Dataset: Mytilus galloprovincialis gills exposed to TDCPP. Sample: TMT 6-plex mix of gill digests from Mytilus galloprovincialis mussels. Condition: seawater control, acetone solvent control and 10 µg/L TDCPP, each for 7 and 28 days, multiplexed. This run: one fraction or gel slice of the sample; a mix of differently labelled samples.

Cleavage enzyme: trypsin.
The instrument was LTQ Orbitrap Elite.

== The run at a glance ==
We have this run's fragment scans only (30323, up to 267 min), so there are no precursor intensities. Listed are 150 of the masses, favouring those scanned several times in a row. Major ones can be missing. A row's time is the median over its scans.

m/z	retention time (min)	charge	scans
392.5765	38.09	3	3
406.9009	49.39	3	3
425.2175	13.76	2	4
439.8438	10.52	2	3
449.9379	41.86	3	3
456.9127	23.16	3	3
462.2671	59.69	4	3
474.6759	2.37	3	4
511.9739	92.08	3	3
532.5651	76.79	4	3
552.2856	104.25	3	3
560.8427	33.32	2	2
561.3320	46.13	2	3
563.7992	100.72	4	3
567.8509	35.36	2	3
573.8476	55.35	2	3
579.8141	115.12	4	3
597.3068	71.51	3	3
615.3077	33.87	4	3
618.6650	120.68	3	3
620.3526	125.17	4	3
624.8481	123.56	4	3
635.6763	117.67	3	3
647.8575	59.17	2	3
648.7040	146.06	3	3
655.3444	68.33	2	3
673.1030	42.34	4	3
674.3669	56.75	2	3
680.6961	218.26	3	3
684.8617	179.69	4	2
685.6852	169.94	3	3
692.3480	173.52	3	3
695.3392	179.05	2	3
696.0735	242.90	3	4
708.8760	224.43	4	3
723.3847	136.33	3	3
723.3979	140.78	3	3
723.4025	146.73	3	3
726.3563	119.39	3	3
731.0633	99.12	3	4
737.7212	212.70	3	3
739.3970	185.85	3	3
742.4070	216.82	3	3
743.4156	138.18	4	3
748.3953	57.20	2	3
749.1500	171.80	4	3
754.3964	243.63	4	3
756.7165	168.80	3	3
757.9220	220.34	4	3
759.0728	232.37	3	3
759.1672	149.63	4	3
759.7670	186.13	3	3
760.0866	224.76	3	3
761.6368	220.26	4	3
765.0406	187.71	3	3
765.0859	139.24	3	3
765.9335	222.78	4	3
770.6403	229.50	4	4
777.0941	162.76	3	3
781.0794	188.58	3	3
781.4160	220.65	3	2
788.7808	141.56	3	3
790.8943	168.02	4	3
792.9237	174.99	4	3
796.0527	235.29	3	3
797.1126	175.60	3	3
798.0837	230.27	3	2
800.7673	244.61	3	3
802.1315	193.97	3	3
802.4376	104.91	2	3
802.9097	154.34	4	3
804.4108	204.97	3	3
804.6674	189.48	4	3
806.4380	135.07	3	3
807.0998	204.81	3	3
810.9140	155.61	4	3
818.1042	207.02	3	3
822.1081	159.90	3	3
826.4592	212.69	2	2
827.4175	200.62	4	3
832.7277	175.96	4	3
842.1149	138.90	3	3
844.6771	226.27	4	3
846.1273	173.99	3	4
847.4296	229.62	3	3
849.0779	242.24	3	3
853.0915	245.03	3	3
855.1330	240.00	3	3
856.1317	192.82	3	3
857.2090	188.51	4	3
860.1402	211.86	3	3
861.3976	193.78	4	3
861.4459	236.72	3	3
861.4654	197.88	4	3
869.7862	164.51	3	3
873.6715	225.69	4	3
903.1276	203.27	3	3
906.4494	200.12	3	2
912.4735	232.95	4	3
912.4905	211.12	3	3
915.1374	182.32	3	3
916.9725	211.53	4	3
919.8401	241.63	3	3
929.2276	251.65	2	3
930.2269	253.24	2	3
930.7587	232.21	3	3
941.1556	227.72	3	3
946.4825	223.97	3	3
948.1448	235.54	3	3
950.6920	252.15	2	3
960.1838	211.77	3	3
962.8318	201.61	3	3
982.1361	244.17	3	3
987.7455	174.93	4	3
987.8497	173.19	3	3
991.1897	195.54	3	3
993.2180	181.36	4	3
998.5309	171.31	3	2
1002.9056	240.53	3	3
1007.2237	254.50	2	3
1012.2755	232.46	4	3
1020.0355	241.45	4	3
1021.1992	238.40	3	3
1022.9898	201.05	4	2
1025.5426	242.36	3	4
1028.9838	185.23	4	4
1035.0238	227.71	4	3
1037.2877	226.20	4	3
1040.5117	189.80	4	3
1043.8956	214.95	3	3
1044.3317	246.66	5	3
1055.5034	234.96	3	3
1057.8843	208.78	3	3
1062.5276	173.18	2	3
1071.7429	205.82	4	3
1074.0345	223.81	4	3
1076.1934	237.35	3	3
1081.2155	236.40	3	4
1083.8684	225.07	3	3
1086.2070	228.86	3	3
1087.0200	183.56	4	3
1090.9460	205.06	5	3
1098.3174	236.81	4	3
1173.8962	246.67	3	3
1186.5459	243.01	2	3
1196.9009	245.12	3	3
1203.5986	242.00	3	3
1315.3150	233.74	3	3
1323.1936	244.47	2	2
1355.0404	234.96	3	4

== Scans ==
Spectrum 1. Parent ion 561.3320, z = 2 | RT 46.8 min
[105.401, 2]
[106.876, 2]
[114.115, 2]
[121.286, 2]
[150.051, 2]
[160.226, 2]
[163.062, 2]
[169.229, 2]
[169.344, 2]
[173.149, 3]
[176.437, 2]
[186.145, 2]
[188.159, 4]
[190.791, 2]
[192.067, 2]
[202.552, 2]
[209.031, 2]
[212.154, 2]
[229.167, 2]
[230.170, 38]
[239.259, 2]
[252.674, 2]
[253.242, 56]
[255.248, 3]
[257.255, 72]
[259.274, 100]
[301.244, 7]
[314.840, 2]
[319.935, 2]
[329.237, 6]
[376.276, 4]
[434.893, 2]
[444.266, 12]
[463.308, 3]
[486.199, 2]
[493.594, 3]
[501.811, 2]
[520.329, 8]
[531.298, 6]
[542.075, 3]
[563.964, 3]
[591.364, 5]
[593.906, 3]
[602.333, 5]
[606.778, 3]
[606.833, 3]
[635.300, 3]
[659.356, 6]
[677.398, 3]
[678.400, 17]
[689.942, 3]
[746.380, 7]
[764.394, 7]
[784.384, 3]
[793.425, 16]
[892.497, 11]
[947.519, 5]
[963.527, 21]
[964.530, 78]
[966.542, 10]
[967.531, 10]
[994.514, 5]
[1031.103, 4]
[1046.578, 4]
Proposed peptides:
  [+229.1629]-VDSAGSK[+229.1629] - confident, 99%
Source protein: Trafficking protein particle complex subunit 10 (MGAL_10B042497, A0A8B6EVC7)
Explained peaks:
376.276 y1
463.308 y2
520.329 y3
591.364 y4
678.400 y5
793.425 y6
329.237 b1
444.266 b2
531.298 b3
602.333 b4
659.356 b5
746.380 b6
301.244 a1
230.170 whole tag

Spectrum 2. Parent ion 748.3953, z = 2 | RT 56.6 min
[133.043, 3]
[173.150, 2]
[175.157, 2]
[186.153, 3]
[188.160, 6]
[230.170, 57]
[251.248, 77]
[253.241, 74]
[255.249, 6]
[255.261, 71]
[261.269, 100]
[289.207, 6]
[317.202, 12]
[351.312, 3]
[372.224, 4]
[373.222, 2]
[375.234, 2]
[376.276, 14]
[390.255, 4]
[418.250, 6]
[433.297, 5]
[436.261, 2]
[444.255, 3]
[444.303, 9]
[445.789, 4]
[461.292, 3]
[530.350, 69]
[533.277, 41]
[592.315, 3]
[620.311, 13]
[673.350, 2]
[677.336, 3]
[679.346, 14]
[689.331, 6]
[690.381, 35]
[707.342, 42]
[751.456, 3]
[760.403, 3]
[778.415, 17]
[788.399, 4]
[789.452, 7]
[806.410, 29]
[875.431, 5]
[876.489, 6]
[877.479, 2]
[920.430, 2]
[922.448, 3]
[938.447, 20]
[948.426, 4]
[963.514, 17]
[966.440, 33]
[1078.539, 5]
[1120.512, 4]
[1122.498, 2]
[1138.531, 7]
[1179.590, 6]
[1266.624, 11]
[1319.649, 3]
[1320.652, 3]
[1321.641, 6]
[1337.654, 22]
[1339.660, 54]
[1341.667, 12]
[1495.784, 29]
Proposed peptides:
  [+229.1629]-STDSSVC[+57.0215]PGK[+229.1629] - confident, 99%
Source protein: SUEL-type lectin domain-containing protein (MGAL_10B065918, A0A8B6CG91)
Explained peaks:
376.276 y1
433.297 y2
530.350 y3
690.381 y4
789.452 y5
876.489 y6
963.514 y7
1078.539 y8
1179.590 y9
317.202 b1
418.250 b2
533.277 b3
620.311 b4
707.342 b5
806.410 b6
966.440 b7
1120.512 b9
673.350 y4-NH3
689.331 b5-H2O
788.399 b6-H2O
948.426 b7-H2O
289.207 a1
390.255 a2
592.315 a4
679.346 a5
778.415 a6
938.447 a7
1495.784 parent
133.043 immonium C(cam)
230.170 whole tag

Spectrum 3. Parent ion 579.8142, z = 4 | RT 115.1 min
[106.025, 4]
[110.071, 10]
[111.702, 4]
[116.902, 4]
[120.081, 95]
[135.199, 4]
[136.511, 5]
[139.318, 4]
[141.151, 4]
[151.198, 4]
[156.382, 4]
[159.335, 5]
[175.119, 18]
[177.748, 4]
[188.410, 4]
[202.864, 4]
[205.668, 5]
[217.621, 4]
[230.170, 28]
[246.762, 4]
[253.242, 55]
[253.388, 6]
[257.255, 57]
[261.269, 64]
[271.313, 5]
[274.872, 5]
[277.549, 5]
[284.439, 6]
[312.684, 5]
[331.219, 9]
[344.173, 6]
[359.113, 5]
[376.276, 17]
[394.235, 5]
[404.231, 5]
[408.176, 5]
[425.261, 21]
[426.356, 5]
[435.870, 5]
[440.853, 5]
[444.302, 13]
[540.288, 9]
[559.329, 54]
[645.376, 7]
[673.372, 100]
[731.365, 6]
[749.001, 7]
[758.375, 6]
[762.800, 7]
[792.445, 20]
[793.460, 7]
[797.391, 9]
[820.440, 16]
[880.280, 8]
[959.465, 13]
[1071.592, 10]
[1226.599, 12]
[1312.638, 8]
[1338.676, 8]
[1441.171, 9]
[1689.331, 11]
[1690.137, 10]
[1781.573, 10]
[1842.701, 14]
Proposed peptides:
  [+229.1629]-TLDNFLNDK[+229.1629]QEDHLR - confident, 99%
Source protein: Protein kinase domain-containing protein (MGAL_10B061119, A0A8B6EB92)
Explained peaks:
175.119 y1
425.261 y3
540.288 y4
797.391 y6
331.219 b1
444.302 b2
559.329 b3
673.372 b4
820.440 b5
645.376 a4
792.445 a5
110.071 immonium H
120.081 immonium F
230.170 whole tag

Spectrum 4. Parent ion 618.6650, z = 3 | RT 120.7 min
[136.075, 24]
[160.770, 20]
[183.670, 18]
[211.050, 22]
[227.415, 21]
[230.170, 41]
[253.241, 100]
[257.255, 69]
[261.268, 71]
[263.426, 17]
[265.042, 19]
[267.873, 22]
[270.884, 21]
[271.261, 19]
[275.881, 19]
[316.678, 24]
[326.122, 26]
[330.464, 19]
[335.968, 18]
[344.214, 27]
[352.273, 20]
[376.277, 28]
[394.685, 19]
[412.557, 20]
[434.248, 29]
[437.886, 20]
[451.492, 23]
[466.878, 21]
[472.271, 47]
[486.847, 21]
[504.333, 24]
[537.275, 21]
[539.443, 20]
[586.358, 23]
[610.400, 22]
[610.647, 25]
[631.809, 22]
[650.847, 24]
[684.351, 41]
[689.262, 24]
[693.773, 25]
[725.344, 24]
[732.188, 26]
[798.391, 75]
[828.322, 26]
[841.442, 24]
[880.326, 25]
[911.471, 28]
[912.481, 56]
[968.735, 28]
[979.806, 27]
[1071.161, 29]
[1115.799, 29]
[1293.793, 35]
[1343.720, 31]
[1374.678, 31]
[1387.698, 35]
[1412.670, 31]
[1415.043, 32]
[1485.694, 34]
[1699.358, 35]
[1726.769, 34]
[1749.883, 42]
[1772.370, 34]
Proposed peptides:
  [+229.1629]-NQPDNIYEFGAK[+229.1629] - confident, 99%
Source protein: Peroxin-19 (MGAL_10B046529, A0A8B6H8H9)
Explained peaks:
376.277 y1
504.333 y3
344.214 b1
472.271 b2
684.351 b4
798.391 b5
911.471 b6
136.075 immonium Y
230.170 whole tag

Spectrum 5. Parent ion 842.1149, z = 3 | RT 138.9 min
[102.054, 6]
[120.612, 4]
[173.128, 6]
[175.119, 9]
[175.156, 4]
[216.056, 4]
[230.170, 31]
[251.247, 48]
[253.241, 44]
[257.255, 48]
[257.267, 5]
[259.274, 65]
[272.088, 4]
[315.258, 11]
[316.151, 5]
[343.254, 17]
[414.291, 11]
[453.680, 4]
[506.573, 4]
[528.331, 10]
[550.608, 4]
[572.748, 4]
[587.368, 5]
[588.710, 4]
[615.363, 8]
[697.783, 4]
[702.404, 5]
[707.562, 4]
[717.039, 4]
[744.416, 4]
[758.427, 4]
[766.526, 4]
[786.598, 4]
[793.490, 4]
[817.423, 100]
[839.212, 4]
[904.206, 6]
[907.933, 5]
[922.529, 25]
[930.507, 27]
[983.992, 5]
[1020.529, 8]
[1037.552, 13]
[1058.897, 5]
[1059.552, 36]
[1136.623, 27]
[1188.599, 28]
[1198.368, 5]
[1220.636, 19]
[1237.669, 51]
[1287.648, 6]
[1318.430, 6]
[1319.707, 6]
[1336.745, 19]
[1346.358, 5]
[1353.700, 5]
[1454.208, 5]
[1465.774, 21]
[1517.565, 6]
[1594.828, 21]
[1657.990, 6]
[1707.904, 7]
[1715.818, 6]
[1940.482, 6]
Proposed peptides:
  [+229.1629]-LANSSDLEEVTVDENK[+229.1629]FR - confident, 99%
Source protein: Transaldolase (MGAL_10B014335, A0A8B6FQW6)
Explained peaks:
175.119 y1
793.490 y4
922.529 y5
1037.552 y6
1136.623 y7
1237.669 y8
1336.745 y9
1465.774 y10
1594.828 y11
1707.904 y12
343.254 b1
414.291 b2
528.331 b3
615.363 b4
702.404 b5
817.423 b6
930.507 b7
1059.552 b8
1188.599 b9
1287.648 b10
1020.529 y6-NH3
1220.636 y8-NH3
1319.707 y9-NH3
315.258 a1
587.368 a4
316.151 SDL internal
102.054 immonium E
230.170 whole tag

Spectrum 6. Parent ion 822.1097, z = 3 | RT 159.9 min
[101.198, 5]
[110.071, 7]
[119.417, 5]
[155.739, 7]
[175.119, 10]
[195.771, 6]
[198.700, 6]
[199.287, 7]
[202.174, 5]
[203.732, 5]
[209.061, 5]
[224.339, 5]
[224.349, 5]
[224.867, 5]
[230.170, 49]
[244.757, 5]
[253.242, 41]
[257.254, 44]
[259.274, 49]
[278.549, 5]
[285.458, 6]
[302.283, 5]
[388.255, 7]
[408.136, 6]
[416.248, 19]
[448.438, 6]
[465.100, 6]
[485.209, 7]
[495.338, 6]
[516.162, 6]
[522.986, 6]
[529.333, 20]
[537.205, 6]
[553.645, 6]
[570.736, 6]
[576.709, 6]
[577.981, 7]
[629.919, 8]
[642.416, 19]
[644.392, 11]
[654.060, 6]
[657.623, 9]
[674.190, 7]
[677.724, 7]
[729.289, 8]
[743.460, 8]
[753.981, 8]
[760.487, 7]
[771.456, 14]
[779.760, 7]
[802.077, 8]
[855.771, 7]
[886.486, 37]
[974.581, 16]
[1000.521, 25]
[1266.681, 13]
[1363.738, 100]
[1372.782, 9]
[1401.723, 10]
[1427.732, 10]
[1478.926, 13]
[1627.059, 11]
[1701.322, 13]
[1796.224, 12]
Proposed peptides:
  [+229.1629]-WLLEDNTPYEDVVK[+229.1629]ER - confident, 99%
Source protein: Spectrin beta (MGAL_10B013997, A0A8B6ERW8)
Explained peaks:
175.119 y1
760.487 y4
974.581 y6
1266.681 y8
1363.738 y9
416.248 b1
529.333 b2
642.416 b3
771.456 b4
886.486 b5
1000.521 b6
644.392 y3-NH3
743.460 y4-NH3
388.255 a1
408.136 YED internal
230.170 whole tag

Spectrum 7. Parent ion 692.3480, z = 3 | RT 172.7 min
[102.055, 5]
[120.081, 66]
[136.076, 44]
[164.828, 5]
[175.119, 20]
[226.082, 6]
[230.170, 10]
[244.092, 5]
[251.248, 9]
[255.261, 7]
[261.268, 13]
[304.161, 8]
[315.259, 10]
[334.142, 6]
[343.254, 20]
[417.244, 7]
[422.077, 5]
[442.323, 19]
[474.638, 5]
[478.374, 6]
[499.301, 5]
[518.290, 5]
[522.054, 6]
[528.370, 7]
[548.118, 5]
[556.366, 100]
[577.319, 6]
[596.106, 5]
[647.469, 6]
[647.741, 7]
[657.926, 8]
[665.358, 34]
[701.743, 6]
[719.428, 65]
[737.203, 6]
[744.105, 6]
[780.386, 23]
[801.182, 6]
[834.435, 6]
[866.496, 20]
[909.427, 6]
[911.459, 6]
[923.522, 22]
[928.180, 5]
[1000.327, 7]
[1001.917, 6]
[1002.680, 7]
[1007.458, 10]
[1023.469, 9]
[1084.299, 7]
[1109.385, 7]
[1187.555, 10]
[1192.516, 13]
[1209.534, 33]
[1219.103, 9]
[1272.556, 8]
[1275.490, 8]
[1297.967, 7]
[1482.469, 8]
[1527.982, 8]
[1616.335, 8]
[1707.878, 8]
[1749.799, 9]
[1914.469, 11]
Proposed peptides:
  [+229.1629]-LVNYFGENEDFTIER - confident, 99%
Source protein: EF-hand domain-containing protein (MGAL_10B074860, A0A8B6GHU1)
Explained peaks:
175.119 y1
304.161 y2
417.244 y3
518.290 y4
665.358 y5
780.386 y6
909.427 y7
1023.469 y8
1209.534 y10
343.254 b1
442.323 b2
556.366 b3
719.428 b4
866.496 b5
923.522 b6
1192.516 y10-NH3
315.259 a1
528.370 a3
226.082 EN-H2O internal
244.092 EN internal
334.142 FGE internal
102.055 immonium E
120.081 immonium F
136.076 immonium Y
230.170 whole tag

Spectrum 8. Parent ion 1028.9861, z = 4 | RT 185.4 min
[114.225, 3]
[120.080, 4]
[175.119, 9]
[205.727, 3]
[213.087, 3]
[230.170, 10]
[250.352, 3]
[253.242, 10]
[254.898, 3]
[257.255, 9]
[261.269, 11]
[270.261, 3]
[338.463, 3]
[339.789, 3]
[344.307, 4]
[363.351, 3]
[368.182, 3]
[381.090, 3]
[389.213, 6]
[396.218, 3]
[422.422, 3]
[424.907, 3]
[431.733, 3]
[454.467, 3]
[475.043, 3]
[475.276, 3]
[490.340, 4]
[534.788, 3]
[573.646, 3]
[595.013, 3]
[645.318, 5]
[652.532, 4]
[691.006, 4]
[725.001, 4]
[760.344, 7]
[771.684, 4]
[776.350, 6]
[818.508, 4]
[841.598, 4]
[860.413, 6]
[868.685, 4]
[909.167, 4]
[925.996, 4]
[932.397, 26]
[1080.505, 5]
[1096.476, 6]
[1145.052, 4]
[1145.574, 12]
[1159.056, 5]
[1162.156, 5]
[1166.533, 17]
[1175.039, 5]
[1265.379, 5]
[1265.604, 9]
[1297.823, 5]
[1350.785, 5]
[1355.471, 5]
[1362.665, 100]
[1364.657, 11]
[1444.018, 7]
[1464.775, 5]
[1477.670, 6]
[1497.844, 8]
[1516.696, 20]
Proposed peptides:
  [+229.1629]-WNDDGDFRPPAPYRDYDNIVDPVSGFVSAGGDVDR - fairly confident, 90%
Source protein: Uncharacterized protein (MGAL_10B092279B, A0A8B6EY31)
Explained peaks:
175.119 y1
389.213 y3
776.350 y8
1166.533 y12
1265.604 y13
1362.665 y14
1477.670 y15
645.318 b3
760.344 b4
932.397 b6
213.087 DP internal
120.080 immonium F
230.170 whole tag

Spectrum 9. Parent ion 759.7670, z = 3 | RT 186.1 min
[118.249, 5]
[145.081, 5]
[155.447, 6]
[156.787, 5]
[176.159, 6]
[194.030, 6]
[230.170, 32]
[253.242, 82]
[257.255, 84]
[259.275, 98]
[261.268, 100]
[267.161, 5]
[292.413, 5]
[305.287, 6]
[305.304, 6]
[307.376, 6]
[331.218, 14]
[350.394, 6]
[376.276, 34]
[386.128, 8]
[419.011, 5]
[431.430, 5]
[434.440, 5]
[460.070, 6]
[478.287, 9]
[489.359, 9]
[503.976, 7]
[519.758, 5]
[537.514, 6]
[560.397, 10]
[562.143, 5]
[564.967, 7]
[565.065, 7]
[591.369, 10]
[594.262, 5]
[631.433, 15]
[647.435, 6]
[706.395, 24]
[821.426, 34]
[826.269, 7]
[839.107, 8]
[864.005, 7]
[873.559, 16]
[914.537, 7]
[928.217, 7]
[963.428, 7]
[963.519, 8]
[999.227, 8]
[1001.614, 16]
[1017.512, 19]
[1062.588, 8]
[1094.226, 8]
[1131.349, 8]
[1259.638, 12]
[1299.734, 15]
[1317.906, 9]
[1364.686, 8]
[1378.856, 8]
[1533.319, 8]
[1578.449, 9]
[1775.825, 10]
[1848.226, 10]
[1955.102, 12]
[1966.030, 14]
Proposed peptides:
  [+229.1629]-TFLDDGRIEQLEAALK[+229.1629] - confident, 99%
Source protein: Tropomyosin (MGAL_10B038529, A0A8B6F9D9)
Explained peaks:
376.276 y1
489.359 y2
560.397 y3
631.433 y4
873.559 y6
1001.614 y7
331.218 b1
478.287 b2
591.369 b3
706.395 b4
821.426 b5
1017.512 b7-NH3
1259.638 b9-NH3
230.170 whole tag

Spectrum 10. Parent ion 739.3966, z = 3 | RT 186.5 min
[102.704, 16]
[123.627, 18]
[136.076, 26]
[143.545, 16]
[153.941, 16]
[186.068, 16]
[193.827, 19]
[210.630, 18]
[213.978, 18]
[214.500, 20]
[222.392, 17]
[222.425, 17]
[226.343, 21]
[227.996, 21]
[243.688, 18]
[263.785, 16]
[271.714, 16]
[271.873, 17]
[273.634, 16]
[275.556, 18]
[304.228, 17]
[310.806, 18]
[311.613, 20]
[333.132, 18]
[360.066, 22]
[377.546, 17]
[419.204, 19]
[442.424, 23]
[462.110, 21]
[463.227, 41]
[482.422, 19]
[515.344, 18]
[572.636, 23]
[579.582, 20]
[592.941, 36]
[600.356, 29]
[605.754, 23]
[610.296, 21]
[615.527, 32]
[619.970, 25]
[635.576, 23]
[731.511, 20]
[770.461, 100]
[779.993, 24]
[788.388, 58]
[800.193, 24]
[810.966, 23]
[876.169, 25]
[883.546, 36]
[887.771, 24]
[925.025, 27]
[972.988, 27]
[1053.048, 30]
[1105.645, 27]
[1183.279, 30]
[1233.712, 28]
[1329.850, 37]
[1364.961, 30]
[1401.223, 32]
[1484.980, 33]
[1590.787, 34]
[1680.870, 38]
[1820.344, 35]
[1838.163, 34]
Proposed peptides:
  [+229.1629]-GIAELGIYPAVDPLDSNSR - fairly confident, 90%
Source protein: ATP synthase subunit beta (MGAL_10B034457, A0A8B6H7T7)
Explained peaks:
463.227 y4
788.388 y7
600.356 b4
770.461 b6
883.546 b7
136.076 immonium Y

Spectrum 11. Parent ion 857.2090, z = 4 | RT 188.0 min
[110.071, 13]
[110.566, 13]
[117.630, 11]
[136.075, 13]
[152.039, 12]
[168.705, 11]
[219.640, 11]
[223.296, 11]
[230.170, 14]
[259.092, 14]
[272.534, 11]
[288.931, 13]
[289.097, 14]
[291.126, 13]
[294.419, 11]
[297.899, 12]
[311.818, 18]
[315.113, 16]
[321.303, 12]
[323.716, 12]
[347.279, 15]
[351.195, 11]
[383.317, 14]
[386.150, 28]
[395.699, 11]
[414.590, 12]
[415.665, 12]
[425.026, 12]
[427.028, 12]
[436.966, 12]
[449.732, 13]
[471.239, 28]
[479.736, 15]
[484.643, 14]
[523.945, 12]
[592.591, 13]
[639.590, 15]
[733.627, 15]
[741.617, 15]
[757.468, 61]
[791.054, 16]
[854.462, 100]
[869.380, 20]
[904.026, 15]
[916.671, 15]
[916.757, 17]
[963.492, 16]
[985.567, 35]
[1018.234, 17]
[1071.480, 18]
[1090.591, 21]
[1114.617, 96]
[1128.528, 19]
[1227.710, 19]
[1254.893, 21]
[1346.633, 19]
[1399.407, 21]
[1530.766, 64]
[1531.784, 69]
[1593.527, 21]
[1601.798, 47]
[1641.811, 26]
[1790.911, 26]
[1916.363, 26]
Proposed peptides:
  [+229.1629]-ITIAEVEEIVPC[+57.0215]GAIAPEDVHVPHAFVQR - fairly confident, 90%
Source protein: Succinyl-CoA:3-ketoacid-coenzyme A transferase (MGAL_10B079611, A0A8B6FUS2)
Explained peaks:
854.462 y7
1090.591 y9
1530.766 y13
1601.798 y14
757.468 b5
985.567 b7
1114.617 b8
1227.710 b9
289.097 C[+57.0215]GA internal
315.113 PC[+57.0215]G internal
386.150 PC[+57.0215]GA internal
110.071 immonium H
230.170 whole tag

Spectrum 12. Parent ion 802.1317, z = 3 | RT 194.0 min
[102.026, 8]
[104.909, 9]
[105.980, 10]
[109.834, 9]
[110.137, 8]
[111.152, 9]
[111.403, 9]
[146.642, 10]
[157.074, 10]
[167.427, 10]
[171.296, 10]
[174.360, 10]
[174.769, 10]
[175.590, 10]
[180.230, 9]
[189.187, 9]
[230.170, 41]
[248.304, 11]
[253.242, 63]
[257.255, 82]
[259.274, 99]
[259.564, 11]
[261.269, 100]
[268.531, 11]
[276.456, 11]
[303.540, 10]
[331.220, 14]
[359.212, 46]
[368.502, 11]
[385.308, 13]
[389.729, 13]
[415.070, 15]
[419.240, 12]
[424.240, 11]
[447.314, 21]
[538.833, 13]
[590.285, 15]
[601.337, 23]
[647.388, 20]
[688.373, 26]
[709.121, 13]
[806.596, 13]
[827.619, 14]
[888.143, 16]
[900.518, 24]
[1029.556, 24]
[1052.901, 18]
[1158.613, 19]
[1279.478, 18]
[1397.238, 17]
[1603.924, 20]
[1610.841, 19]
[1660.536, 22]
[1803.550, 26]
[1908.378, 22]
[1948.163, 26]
Proposed peptides:
  [+229.1629]-EIESIVEELK[+229.1629]EAEAK[+229.1629] - confident, 99%
Source protein: Spectrin beta (MGAL_10B018928, A0A8B6F9T9)
Explained peaks:
447.314 y2
647.388 y4
1603.924 y10
359.212 b1
601.337 b3
688.373 b4
900.518 b6
1029.556 b7
1158.613 b8
331.220 a1
230.170 whole tag

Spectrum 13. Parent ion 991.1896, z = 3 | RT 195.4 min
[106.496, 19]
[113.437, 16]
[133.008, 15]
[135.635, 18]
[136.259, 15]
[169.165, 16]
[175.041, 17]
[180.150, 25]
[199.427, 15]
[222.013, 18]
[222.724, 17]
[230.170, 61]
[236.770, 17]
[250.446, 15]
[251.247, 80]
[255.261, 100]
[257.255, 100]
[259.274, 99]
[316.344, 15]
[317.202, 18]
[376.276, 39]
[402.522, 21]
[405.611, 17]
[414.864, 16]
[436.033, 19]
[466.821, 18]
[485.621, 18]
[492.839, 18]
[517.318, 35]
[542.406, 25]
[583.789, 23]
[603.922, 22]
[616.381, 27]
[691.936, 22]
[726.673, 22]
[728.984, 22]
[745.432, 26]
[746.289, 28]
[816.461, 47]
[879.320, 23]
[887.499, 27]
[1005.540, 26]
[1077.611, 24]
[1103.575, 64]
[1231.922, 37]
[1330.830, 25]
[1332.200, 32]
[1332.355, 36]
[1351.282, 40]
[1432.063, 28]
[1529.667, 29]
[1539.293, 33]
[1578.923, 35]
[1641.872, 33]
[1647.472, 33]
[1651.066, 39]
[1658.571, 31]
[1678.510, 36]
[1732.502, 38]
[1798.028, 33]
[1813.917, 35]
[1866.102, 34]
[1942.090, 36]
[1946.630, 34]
Proposed peptides:
  [+229.1629]-SISVEAATDIFMGLDDNK[+229.1629]DDK[+229.1629] - fairly confident, 90%
Source protein: Sulfhydryl light chain (MGAL_10B003648, A0A8B6FBT9)
Explained peaks:
376.276 y1
1077.611 y5
317.202 b1
517.318 b3
616.381 b4
745.432 b5
816.461 b6
887.499 b7
1103.575 b9
230.170 whole tag

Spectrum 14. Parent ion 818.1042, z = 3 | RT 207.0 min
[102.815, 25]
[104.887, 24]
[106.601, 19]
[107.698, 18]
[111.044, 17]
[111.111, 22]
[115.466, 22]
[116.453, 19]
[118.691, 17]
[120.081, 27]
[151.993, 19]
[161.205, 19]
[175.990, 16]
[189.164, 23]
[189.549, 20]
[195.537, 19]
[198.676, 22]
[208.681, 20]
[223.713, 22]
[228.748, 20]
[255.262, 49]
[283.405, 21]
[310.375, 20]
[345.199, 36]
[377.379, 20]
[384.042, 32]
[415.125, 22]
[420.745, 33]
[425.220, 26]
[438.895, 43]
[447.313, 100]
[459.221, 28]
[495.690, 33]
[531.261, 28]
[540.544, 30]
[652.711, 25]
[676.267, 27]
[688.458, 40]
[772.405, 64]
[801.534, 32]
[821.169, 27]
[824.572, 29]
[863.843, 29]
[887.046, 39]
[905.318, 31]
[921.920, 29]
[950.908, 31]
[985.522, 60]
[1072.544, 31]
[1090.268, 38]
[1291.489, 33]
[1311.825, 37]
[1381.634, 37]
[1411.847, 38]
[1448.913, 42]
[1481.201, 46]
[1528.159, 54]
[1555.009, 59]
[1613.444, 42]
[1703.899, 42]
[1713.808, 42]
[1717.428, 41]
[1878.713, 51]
Proposed peptides:
  [+229.1629]-N[+0.9840]GELQAAASSFEESLQIAK[+229.1629] - fairly confident, 85%
  anything else - doubtful, 15%
Source protein: Outer dynein arm-docking complex subunit 4 (MGAL_10B020476, A0A8B6DRX3)
Explained peaks:
447.313 y2
688.458 y4
801.534 y5
345.199 b1
531.261 b3
772.405 b5
985.522 b8
1072.544 b9
120.081 immonium F

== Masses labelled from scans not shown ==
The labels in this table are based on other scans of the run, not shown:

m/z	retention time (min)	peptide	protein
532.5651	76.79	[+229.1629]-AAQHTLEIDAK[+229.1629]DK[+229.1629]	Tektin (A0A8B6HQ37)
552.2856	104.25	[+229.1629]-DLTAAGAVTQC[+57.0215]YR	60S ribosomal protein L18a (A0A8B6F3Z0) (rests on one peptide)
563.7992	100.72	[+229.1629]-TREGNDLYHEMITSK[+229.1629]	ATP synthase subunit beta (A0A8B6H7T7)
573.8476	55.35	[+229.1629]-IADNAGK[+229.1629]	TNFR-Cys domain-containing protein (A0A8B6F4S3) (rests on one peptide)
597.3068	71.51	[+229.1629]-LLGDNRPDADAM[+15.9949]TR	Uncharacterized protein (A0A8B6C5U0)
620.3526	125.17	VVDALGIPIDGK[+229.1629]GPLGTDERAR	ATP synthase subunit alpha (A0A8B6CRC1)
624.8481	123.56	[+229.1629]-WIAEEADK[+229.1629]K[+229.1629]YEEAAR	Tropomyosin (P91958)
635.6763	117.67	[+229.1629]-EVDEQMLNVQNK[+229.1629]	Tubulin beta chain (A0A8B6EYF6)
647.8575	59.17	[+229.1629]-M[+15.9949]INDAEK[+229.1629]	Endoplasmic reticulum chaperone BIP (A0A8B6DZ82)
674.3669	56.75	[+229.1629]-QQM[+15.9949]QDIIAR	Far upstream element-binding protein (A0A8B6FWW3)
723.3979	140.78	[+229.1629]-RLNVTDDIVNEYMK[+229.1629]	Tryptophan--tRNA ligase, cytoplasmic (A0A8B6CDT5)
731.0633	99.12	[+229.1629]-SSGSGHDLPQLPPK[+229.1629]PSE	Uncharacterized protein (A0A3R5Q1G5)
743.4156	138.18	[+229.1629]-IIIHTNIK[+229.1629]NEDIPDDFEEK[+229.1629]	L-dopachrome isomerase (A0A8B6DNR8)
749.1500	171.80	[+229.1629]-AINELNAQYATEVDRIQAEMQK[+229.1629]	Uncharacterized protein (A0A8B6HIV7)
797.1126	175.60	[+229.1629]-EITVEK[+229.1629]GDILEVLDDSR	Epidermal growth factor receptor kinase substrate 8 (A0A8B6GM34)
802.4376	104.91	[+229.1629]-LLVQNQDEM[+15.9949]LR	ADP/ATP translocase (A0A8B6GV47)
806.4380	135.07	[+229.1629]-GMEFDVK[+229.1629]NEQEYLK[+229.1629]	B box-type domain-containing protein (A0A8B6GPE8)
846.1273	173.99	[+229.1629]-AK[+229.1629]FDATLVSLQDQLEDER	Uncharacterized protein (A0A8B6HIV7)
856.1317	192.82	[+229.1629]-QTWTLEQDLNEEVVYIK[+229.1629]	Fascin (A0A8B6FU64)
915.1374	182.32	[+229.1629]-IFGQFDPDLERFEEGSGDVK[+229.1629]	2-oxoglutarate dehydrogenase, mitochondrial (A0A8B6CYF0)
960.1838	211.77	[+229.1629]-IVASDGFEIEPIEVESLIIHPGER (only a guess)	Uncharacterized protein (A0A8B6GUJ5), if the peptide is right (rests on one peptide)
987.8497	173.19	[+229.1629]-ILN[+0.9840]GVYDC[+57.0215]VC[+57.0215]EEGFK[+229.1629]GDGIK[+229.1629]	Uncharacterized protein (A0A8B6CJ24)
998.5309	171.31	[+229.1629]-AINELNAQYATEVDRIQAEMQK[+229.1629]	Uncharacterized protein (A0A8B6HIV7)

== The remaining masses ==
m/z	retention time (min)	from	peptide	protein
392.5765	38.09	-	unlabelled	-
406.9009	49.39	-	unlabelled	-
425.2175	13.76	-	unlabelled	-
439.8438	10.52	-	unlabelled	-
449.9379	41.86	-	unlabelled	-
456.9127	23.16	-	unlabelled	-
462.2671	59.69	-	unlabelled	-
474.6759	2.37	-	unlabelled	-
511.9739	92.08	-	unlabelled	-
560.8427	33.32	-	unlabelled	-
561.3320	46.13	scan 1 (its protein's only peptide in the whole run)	[+229.1629]-VDSAGSK[+229.1629]	Trafficking protein particle complex subunit 10 (A0A8B6EVC7) (rests on one peptide)
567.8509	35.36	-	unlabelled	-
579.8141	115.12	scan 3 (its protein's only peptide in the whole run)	[+229.1629]-TLDNFLNDK[+229.1629]QEDHLR	Protein kinase domain-containing protein (A0A8B6EB92) (rests on one peptide)
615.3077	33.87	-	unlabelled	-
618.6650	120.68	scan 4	[+229.1629]-NQPDNIYEFGAK[+229.1629]	Peroxin-19 (A0A8B6H8H9)
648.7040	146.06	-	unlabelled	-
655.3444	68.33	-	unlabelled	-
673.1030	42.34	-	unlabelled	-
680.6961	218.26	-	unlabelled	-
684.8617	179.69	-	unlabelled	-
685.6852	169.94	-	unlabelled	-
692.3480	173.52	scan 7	[+229.1629]-LVNYFGENEDFTIER	EF-hand domain-containing protein (A0A8B6GHU1)
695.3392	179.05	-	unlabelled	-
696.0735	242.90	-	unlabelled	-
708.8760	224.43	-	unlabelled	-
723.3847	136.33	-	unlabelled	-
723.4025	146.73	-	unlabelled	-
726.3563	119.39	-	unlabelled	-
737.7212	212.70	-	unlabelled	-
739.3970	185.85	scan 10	[+229.1629]-GIAELGIYPAVDPLDSNSR	ATP synthase subunit beta (A0A8B6H7T7)
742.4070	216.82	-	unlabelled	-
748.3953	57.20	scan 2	[+229.1629]-STDSSVC[+57.0215]PGK[+229.1629]	SUEL-type lectin domain-containing protein (A0A8B6CG91)
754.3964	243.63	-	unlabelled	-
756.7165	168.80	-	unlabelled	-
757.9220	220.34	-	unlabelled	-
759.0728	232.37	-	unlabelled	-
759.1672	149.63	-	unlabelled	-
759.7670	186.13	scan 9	[+229.1629]-TFLDDGRIEQLEAALK[+229.1629]	Tropomyosin (A0A8B6F9D9)
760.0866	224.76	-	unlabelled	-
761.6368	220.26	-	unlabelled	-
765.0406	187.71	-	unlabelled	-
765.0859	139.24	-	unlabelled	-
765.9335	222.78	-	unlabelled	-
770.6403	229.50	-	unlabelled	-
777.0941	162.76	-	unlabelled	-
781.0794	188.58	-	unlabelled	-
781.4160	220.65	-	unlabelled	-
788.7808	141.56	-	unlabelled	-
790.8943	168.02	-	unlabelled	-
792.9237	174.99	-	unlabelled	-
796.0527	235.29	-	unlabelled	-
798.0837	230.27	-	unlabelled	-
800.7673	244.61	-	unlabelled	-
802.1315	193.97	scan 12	[+229.1629]-EIESIVEELK[+229.1629]EAEAK[+229.1629]	Spectrin beta (A0A8B6F9T9)
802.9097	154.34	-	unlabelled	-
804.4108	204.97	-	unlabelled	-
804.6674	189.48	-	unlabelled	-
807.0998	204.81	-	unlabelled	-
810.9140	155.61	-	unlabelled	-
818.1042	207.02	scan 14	[+229.1629]-N[+0.9840]GELQAAASSFEESLQIAK[+229.1629]	Outer dynein arm-docking complex subunit 4 (A0A8B6DRX3)
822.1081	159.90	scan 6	[+229.1629]-WLLEDNTPYEDVVK[+229.1629]ER	Spectrin beta (A0A8B6ERW8)
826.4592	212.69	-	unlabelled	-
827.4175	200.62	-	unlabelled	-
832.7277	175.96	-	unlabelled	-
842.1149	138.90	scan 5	[+229.1629]-LANSSDLEEVTVDENK[+229.1629]FR	Transaldolase (A0A8B6FQW6)
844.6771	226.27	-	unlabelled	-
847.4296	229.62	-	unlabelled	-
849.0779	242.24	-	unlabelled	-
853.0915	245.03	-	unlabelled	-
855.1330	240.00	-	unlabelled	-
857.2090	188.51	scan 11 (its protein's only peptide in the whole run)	[+229.1629]-ITIAEVEEIVPC[+57.0215]GAIAPEDVHVPHAFVQR	Succinyl-CoA:3-ketoacid-coenzyme A transferase (A0A8B6FUS2) (rests on one peptide)
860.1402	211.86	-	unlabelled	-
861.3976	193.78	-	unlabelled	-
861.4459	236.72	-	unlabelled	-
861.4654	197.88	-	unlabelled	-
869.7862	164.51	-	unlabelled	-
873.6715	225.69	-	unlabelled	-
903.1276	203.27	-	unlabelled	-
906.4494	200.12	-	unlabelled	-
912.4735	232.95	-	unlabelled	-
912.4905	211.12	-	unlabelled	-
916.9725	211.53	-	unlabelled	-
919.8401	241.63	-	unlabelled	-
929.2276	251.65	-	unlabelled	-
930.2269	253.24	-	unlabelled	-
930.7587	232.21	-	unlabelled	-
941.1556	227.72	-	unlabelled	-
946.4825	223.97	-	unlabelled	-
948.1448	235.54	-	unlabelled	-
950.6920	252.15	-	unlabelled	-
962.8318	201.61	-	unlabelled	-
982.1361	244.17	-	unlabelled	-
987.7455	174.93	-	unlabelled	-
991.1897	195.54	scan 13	[+229.1629]-SISVEAATDIFMGLDDNK[+229.1629]DDK[+229.1629]	Sulfhydryl light chain (A0A8B6FBT9)
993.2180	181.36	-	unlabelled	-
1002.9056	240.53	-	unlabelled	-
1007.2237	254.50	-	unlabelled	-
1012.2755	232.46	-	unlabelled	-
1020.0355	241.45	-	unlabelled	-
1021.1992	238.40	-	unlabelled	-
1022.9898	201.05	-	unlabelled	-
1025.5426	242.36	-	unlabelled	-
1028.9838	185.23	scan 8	[+229.1629]-WNDDGDFRPPAPYRDYDNIVDPVSGFVSAGGDVDR	Uncharacterized protein (A0A8B6EY31)
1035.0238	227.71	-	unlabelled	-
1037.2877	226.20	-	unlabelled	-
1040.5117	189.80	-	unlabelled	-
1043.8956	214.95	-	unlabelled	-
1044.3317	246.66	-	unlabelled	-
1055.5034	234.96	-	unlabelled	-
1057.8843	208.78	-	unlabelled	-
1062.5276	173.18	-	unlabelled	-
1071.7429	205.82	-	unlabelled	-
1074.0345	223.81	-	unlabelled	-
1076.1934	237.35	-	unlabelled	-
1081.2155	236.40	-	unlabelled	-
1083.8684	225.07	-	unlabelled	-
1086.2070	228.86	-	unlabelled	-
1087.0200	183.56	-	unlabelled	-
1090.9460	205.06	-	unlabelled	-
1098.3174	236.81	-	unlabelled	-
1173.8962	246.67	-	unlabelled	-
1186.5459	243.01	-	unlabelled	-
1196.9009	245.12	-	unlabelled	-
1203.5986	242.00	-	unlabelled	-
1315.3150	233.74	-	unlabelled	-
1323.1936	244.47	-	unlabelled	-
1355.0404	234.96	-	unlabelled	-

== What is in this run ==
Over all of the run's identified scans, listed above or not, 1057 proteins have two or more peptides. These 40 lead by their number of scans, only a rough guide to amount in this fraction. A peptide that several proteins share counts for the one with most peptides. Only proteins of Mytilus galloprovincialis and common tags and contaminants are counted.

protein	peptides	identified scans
Rootletin (MGAL_10B030738, A0A8B6DTX0)	57	85
Tubulin beta chain (MGAL_10B065237, A0A8B6EYF6)	20	65
Actin (MGAL_10B092169A, A0A8B6GYR0)	28	49
Myosin heavy chain (MGAL_10B062845, A0A8B6EPW8)	39	46
Uncharacterized protein (MGAL_10B077567, A0A8B6HIV7)	34	44
Spectrin alpha (MGAL_10B045158, A0A8B6D810)	39	43
Collagen, type VI, alpha (MGAL_10B022863, A0A8B6H779)	35	38
Tubulin alpha chain (MGAL_10B003789, A0A8B6G8A7)	16	38
Dynein heavy chain, axonemal (MGAL_10B063050, A0A8B6DPS1)	33	37
Putative C1q domain containing protein MgC1q6 (MgC1q6, F0V443)	13	36
Calponin-homology (CH) domain-containing protein (MGAL_10B092334B, A0A8B6CDM1)	31	34
SCO-spondin (MGAL_10B040589, A0A8B6DPQ0)	26	31
Endoplasmic reticulum chaperone BIP (MGAL_10B043700, A0A8B6DZ82)	24	31
Myosin heavy chain (MHC, Q9U0S7)	27	30
ATP synthase subunit alpha (MGAL_10B056553, A0A8B6CRC1)	18	27
Spectrin beta chain (MGAL_10B079156, A0A8B6DFL6)	20	24
Tektin (MGAL_10B089700, A0A8B6FPY5)	16	23
ATP synthase subunit beta (MGAL_10B034457, A0A8B6H7T7)	11	23
Tektin (MGAL_10B026084, A0A8B6GHQ1)	16	22
Tektin (MGAL_10B037938, A0A8B6HQ37)	15	22
Heat shock protein 90kDa beta (MGAL_10B072105, A0A8B6BR27)	19	21
Mitochondria-eating protein (MGAL_10B062351, A0A8B6E8G2)	18	21
Heat shock 70kDa protein 1/8 (MGAL_10B072421, A0A8B6E734)	17	21
Uncharacterized protein (MGAL_10B067132, A0A8B6CJ24)	16	21
Major vault protein (MGAL_10B062589, A0A8B6C847)	15	21
Protein disulfide-isomerase (MGAL_10B011470, A0A8B6EJ02)	15	21
Thymosin beta (MGAL_10B004180, A0A8B6DFA7)	15	21
Dynein heavy chain, axonemal (MGAL_10B085544, A0A8B6FT09)	18	20
Heparan sulfate proteoglycan 2 (Perlecan) (MGAL_10B082162, A0A8B6H9R0)	17	19
Tropomyosin (P91958)	16	19
EF-hand domain-containing protein (MGAL_10B074860, A0A8B6GHU1)	13	19
Ribosome-binding protein 1 (MGAL_10B058790, A0A8B6CZE9)	16	18
Isocitrate dehydrogenase [NADP] (I1VYX4)	15	18
Fibrillin 1 (MGAL_10B036187, A0A8B6GUZ8)	14	18
Actin-modulator (MGAL_10B082711, A0A8B6HGI4)	12	18
Creatine kinase (MGAL_10B039074, A0A8B6G3F1)	11	18
Hemicentin (MGAL_10B052986, A0A8B6GHQ6)	15	17
Spectrin beta (MGAL_10B018928, A0A8B6F9T9)	15	17
Clathrin heavy chain (MGAL_10B026917, A0A8B6GYC9)	15	17
Nesprin-1 (MGAL_10B088968, A0A8B6F2T3)	15	16